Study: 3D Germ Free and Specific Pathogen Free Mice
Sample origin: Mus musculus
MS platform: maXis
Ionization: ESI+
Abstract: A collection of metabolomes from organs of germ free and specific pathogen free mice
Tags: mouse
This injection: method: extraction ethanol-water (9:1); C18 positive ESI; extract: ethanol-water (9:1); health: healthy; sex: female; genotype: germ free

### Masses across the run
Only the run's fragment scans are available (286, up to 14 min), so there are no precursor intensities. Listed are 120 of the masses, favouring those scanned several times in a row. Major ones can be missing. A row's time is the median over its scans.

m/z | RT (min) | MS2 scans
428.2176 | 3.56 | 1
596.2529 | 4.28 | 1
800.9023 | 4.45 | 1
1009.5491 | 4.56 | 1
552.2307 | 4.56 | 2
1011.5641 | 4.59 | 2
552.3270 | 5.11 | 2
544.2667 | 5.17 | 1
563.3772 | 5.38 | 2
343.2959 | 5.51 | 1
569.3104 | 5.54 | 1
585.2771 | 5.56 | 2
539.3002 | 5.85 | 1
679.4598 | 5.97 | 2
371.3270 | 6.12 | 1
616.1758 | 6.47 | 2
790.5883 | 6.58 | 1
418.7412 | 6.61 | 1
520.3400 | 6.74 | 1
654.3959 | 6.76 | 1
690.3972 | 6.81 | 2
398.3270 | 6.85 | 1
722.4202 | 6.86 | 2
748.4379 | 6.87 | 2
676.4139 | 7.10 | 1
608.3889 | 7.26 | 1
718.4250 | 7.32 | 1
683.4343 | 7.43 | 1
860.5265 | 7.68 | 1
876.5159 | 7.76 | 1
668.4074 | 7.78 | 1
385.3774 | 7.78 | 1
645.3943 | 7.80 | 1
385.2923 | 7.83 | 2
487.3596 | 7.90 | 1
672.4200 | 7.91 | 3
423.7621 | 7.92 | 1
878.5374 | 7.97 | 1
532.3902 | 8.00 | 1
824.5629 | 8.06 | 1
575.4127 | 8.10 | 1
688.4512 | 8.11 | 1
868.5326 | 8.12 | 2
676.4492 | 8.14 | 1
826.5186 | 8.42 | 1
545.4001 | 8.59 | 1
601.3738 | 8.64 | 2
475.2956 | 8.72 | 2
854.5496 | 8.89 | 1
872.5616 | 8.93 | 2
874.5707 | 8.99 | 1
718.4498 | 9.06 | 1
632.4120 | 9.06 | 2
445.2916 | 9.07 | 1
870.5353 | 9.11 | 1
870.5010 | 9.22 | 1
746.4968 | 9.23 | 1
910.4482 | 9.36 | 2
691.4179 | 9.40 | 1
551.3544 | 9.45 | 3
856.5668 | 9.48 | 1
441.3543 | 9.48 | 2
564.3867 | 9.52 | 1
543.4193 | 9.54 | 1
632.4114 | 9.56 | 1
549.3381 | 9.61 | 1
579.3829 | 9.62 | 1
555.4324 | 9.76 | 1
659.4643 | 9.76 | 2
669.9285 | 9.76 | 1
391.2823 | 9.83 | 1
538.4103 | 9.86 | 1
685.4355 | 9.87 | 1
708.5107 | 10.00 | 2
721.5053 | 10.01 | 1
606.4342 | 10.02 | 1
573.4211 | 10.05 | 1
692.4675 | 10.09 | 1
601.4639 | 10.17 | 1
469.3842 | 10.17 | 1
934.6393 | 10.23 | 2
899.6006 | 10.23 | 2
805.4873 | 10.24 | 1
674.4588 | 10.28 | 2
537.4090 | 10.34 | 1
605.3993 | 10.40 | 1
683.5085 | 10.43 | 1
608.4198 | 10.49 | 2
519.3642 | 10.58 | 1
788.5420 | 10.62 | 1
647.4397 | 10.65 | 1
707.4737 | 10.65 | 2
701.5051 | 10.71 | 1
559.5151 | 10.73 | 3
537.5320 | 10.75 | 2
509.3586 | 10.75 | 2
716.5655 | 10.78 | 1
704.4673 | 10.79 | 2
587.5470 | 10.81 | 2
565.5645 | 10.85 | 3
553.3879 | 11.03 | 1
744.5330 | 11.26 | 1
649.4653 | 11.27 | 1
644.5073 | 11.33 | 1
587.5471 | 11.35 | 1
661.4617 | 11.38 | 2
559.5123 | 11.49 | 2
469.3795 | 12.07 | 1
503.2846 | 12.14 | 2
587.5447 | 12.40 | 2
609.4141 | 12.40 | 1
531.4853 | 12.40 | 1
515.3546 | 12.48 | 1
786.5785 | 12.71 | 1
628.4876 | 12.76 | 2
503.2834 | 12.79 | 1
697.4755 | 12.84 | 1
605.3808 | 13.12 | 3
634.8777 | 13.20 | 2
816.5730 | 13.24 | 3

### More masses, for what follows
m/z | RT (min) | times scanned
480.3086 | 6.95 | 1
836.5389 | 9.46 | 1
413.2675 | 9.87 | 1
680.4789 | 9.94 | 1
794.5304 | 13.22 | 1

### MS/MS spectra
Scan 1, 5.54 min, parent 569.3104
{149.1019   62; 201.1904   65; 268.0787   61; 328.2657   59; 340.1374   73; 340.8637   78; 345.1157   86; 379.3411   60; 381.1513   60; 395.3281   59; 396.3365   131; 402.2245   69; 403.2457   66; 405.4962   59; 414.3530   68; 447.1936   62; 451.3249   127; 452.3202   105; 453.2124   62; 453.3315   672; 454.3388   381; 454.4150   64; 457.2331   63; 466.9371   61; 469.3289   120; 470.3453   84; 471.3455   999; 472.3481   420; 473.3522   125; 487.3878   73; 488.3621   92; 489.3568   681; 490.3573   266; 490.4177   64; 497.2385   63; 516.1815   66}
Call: Ion C28H50NaO8S+, likely [M+Na]+ of C28H50O8S; structure open. (p = 0.82). Class: Steroids and steroid derivatives.
Fragment ions: 489.3568 C28H50NaO5+ loss of SO3; 471.3455 C28H48NaO4+ loss of H2O4S; 403.2457 C22H36NaO5+ loss of C6H14O3S; 396.3365 C26H45NaO+•; 395.3281 C26H44NaO+ loss of C2H6O7S; 381.1513 C17H26NaO8+ loss of C11H24S; 379.3411 C25H47S+ loss of C3H3NaO8

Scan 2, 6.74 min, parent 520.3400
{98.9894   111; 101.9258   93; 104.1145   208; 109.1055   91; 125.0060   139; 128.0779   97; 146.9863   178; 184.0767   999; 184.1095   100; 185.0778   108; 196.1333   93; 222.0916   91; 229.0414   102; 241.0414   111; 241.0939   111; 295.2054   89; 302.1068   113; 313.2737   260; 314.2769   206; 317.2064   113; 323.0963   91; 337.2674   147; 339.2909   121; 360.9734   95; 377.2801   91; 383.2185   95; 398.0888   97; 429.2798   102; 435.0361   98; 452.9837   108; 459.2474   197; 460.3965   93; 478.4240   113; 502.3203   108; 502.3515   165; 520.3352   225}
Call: Ion C26H51NO7P+, likely [M+H]+ of C26H50NO7P; structure open. (p = 0.71).
Fragment ions: 520.3352 C26H51NO7P+ (precursor); 383.2185 C17H36O7P+ loss of C9H15N; 377.2801 C20H42O4P+ loss of C6H9NO3; 339.2909 C21H39O3+ loss of C5H12NO4P; 313.2737 C19H37O3+; 222.0916 C15H12NO+; 196.1333 C11H18NO2+; 184.1095 C6H19NO3P+; 184.0767 C12H10NO+

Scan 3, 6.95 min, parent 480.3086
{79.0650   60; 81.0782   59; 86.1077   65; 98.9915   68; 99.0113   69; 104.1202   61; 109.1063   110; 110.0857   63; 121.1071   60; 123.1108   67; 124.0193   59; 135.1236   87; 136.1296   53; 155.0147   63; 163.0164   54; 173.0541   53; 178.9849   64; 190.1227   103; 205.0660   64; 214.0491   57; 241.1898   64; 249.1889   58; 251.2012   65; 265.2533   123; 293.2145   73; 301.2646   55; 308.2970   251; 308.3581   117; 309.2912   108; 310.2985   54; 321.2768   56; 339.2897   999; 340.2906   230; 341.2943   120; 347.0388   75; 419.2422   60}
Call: Fragments are those of a lysophosphatidylethanolamine. Mass fits LPE 18:1, C23H46NO7P, as [M+H]+.
Fragment ions: 339.2897 C21H39O3+ loss of C2H8NO4P; 321.2768 C21H37O2+; 265.2533 C18H33O+; 251.2012 C16H27O2+; 190.1227 C12H16NO+; 163.0164 C5H8O4P+

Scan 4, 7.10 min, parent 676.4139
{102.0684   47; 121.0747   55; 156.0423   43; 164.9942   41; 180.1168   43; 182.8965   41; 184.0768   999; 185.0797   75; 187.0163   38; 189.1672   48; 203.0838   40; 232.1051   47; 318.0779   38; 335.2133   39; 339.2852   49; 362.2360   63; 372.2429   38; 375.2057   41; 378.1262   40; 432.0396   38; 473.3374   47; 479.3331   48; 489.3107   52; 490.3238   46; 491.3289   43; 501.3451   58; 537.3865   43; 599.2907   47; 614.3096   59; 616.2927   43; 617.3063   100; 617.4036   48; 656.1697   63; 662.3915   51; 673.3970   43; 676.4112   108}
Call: A weak lead: PS 28:2, C34H62NO10P, [M+H]+. This scan alone may not settle the call. (p = 0.65).
Fragment ions: 676.4112 C34H63NO10P+ (precursor); 473.3374 C26H50O5P+; 184.0768 C12H10NO+; 164.9942 C4H6O5P+; 156.0423 C3H11NO4P+

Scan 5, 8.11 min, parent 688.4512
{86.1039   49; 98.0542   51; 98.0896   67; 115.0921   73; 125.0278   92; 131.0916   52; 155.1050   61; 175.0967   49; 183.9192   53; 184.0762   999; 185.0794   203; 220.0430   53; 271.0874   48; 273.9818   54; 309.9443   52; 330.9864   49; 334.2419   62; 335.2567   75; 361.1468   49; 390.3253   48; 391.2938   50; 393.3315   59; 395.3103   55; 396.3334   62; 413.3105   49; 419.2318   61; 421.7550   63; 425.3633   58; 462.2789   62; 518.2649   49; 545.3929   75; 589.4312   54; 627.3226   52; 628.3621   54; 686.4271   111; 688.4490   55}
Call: A weak lead: PS 30:1, C36H68NO10P, [M+H-H2O]+. This scan alone may not settle the call. (p = 0.65).
Fragment ions: 688.4490 C36H67NO9P+ (precursor); 425.3633 C26H49O4+; 335.2567 C21H35O3+; 184.0762 C12H10NO+; 175.0967 C8H15O4+

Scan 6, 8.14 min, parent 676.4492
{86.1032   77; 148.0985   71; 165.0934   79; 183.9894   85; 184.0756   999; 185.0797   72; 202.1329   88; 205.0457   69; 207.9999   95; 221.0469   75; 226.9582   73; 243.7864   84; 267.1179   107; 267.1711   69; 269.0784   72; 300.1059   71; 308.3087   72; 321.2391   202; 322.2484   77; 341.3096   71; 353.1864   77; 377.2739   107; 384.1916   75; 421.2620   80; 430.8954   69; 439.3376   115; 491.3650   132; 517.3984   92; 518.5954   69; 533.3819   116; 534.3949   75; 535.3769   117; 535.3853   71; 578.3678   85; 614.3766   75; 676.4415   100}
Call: Ion C35H67NO9P+, likely [M+H]+ of C35H66NO9P; structure open. This scan alone may not settle the call. (p = 0.71).
Fragment ions: 535.3769 C28H56O7P+ loss of C7H11NO2; 534.3949 C28H57NO6P+ loss of C7H10O3; 533.3819 C32H53O6+; 353.1864 C19H30O4P+; 269.0784 C9H18O7P+; 267.1711 C12H28O4P+; 267.1179 C21H15+; 226.9582 C4H4O9P+; 207.9999 C5H7NO6P+; 184.0756 C12H10NO+

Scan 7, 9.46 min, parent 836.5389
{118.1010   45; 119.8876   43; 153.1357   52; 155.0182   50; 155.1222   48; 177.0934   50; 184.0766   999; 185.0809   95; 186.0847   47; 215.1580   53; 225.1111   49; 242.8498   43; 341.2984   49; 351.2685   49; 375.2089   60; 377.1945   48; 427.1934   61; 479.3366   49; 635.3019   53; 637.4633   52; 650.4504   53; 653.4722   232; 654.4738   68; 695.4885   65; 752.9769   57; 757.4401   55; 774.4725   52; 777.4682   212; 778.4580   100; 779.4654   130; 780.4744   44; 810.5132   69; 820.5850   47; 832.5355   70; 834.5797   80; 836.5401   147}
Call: A weak lead: PS 40:6, C46H78NO10P, [M+H]+. This scan alone may not settle the call. (p = 0.69).
Fragment ions: 836.5401 C46H79NO10P+ (precursor); 777.4682 C43H70O10P+ loss of C3H9N; 774.4725 C43H69NO9P+; 637.4633 C44H61O3+; 479.3366 C28H47O6+; 351.2685 C25H35O+; 225.1111 C12H17O4+; 184.0766 C12H10NO+

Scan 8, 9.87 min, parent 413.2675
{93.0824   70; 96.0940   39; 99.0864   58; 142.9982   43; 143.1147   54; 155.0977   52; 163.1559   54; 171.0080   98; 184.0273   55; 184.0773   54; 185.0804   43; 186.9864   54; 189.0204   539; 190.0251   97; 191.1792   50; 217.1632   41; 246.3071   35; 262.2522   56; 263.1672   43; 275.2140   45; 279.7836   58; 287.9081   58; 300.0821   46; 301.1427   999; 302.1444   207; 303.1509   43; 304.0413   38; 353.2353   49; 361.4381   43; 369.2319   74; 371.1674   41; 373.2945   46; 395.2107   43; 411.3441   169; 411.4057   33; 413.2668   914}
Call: [M+Na]+ of C24H38O4; a weak lead is Dioctyl Phthalate, CCCCCCCCOC(=O)c1ccccc1C(=O)OCCCCCCCC or something close to it. (p = 0.57). Class: Benzene and substituted derivatives.
Fragment ions: 413.2668 C24H38NaO4+ (precursor); 301.1427 C16H22NaO4+ loss of C8H16; 191.1792 C14H23+; 185.0804 C9H13O4+

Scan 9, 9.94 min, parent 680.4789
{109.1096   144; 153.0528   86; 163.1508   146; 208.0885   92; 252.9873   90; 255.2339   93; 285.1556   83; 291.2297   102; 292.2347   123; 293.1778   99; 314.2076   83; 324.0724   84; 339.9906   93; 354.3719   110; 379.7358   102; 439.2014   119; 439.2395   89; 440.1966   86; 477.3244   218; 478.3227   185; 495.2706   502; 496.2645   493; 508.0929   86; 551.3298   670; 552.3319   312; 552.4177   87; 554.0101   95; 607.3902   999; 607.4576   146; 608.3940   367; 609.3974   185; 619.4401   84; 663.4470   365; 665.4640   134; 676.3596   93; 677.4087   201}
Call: Tentatively Tris(2,4-di-tert-butylphenyl)phosphate, CC(C)(C)c1ccc(OP(=O)(Oc2ccc(C(C)(C)C)cc2C(C)(C)C)Oc2ccc(C(C)(C)C)cc2C(C)(C)C)c(C(C)(C)C)c1 (C42H63O4P, [M+NH4]+).

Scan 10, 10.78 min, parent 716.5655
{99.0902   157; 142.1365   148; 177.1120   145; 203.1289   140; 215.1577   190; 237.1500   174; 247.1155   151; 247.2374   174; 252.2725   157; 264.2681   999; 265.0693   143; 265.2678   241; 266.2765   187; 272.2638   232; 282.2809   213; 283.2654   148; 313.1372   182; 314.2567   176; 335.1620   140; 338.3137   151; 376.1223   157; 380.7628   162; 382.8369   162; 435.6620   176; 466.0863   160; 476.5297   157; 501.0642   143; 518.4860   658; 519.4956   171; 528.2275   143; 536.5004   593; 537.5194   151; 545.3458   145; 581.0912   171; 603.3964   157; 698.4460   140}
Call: Ion C40H78NO9+, likely [M+H]+ of C40H77NO9; structure open.

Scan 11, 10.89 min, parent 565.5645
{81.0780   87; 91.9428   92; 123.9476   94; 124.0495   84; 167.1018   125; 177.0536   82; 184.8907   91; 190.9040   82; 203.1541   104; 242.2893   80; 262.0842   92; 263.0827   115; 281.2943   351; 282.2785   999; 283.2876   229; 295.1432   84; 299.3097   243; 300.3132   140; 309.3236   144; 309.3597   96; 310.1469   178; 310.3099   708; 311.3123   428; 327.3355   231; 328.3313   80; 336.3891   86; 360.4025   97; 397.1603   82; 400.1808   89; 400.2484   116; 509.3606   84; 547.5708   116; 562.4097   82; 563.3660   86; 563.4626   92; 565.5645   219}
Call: [M+H]+ of C36H72N2O2; a weak lead is N-[2-(hexadecanoylamino)ethyl]octadecanamide, CCCCCCCCCCCCCCCCCC(=O)NCCNC(=O)CCCCCCCCCCCCCCC or something close to it. This scan alone may not settle the call. (p = 0.68).
Fragment ions: 565.5645 C36H73N2O2+ (precursor); 327.3355 C20H43N2O+; 310.3099 C20H40NO+; 282.2785 C18H36NO+; 281.2943 C18H37N2+

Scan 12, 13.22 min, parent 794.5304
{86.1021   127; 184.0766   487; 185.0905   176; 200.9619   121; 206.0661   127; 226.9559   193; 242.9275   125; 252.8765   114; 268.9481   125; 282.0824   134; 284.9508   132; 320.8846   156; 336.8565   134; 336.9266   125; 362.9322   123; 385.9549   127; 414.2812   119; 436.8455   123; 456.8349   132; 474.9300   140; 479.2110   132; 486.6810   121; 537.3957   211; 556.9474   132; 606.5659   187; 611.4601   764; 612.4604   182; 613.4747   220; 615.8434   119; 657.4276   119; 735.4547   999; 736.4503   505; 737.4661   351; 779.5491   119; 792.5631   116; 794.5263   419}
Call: A weak lead: PC 34:3;O, C42H78NO9P, [M+Na]+.

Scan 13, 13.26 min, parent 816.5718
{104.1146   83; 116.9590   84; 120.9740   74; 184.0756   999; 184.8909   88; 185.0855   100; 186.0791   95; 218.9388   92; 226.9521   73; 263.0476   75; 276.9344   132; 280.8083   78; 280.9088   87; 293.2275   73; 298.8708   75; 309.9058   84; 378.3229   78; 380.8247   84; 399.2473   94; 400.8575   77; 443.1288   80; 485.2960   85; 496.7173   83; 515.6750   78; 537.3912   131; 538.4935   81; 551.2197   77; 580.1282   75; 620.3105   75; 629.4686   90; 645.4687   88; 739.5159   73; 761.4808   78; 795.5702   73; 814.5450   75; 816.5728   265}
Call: A weak lead: PC 36:3;O2, C44H82NO10P, [M+H]+. (p = 0.58).
Fragment ions: 816.5728 C44H83NO10P+ (precursor); 645.4687 C32H70O10P+ loss of C12H13N; 537.3912 C28H58O7P+; 378.3229 C20H44NO5+; 293.2275 C22H29+; 184.0756 C12H10NO+

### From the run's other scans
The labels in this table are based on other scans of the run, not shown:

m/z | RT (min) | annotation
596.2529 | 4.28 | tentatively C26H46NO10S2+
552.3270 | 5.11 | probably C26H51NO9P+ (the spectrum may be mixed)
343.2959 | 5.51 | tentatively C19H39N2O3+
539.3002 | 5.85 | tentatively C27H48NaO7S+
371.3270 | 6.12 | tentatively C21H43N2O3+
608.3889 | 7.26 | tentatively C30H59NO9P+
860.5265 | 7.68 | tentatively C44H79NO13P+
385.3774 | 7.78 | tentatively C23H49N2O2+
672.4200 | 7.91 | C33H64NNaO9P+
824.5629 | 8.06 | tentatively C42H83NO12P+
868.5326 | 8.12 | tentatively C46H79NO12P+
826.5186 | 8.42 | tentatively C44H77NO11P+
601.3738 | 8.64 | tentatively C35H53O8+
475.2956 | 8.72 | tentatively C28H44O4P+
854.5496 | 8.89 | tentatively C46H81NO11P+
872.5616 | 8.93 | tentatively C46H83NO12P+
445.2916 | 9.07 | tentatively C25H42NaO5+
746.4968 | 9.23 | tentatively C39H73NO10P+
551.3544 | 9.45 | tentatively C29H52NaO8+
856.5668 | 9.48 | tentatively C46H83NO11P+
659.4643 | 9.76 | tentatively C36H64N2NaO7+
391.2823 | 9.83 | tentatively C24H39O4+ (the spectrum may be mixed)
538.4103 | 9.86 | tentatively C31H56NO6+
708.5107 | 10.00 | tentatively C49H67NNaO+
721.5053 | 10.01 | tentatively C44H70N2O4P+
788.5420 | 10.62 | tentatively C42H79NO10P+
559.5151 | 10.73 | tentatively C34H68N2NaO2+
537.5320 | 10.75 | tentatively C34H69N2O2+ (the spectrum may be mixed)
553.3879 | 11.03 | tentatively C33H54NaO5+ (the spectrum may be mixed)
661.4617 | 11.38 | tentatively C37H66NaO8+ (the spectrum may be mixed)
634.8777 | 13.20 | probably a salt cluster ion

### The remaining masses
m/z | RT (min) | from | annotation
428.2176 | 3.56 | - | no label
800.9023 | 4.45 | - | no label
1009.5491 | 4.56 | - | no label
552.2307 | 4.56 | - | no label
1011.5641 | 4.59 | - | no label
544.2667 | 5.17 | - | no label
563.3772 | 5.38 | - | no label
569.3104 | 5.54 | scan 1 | probably C28H50O8S [M+Na]+
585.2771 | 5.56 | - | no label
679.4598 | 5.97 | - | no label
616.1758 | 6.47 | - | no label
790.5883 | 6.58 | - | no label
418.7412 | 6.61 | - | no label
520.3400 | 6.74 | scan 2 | probably C26H50NO7P [M+H]+
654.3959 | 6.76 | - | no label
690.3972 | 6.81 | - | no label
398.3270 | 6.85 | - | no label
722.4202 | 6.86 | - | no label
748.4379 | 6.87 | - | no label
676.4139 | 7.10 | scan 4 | tentatively PS 28:2, C34H62NO10P [M+H]+
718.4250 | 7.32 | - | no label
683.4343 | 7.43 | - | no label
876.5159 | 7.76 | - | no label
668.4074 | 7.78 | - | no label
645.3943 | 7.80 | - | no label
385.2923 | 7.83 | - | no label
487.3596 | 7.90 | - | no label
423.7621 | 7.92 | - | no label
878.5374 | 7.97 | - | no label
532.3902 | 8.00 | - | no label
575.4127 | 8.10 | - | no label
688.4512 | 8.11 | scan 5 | tentatively PS 30:1, C36H68NO10P [M+H-H2O]+
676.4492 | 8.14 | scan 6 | probably C35H66NO9P [M+H]+
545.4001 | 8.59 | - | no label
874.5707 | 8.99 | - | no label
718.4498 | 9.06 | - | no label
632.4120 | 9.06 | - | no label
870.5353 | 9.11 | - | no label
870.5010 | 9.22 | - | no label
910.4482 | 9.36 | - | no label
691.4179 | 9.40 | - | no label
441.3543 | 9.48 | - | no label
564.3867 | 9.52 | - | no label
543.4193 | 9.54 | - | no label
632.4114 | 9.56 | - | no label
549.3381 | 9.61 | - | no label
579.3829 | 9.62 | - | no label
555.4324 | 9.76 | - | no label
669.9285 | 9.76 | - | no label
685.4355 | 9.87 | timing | probably [M+Na]+ of the molecule that gives 680.4789 (tentatively Tris(2,4-di-tert-butylphenyl)phosphate), usually a lab contaminant
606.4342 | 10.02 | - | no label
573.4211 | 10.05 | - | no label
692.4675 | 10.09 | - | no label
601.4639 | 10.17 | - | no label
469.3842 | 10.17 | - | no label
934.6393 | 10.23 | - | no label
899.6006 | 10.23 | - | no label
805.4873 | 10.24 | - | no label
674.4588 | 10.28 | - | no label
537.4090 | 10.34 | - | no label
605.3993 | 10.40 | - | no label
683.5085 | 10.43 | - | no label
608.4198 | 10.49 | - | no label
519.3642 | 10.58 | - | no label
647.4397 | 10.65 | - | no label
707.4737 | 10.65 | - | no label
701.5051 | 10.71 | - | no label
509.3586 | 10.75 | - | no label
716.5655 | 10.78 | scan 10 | probably C40H77NO9 [M+H]+
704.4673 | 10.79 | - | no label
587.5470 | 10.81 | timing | probably [M+Na]+ of the molecule that gives 565.5645 (tentatively N-[2-(hexadecanoylamino)ethyl]octadecanamide or an isomer), usually a lab contaminant
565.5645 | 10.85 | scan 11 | tentatively N-[2-(hexadecanoylamino)ethyl]octadecanamide or an isomer, C36H72N2O2 [M+H]+, usually a lab contaminant
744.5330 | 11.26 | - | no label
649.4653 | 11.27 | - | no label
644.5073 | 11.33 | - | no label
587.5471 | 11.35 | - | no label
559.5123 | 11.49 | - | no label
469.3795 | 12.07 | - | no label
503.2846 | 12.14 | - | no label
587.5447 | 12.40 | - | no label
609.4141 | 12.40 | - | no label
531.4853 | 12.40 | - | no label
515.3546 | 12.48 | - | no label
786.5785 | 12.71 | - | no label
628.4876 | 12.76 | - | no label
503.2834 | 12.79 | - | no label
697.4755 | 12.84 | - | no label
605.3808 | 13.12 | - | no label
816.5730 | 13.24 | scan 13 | tentatively PC 36:3;O2, C44H82NO10P [M+H]+
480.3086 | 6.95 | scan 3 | LPE 18:1, C23H46NO7P [M+H]+
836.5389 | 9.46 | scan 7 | tentatively PS 40:6, C46H78NO10P [M+H]+
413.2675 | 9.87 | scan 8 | tentatively Dioctyl Phthalate or an isomer, C24H38O4 [M+Na]+, usually a lab contaminant
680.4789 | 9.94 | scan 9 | tentatively Tris(2,4-di-tert-butylphenyl)phosphate, C42H63O4P [M+NH4]+, usually a lab contaminant
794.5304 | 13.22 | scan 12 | tentatively PC 34:3;O, C42H78NO9P [M+Na]+

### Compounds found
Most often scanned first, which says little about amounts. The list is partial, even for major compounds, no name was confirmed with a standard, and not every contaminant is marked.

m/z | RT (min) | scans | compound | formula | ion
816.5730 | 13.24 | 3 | tentatively PC 36:3;O2 | C44H82NO10P | [M+H]+
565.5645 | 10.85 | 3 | tentatively N-[2-(hexadecanoylamino)ethyl]octadecanamide or an isomer, usually a lab contaminant | C36H72N2O2 | [M+H]+
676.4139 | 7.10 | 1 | tentatively PS 28:2 | C34H62NO10P | [M+H]+
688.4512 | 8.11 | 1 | tentatively PS 30:1 | C36H68NO10P | [M+H-H2O]+
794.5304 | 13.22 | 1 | tentatively PC 34:3;O | C42H78NO9P | [M+Na]+
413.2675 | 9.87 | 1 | tentatively Dioctyl Phthalate or an isomer, usually a lab contaminant | C24H38O4 | [M+Na]+
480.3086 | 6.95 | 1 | LPE 18:1 | C23H46NO7P | [M+H]+
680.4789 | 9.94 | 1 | tentatively Tris(2,4-di-tert-butylphenyl)phosphate, usually a lab contaminant | C42H63O4P | [M+NH4]+
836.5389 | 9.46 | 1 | tentatively PS 40:6 | C46H78NO10P | [M+H]+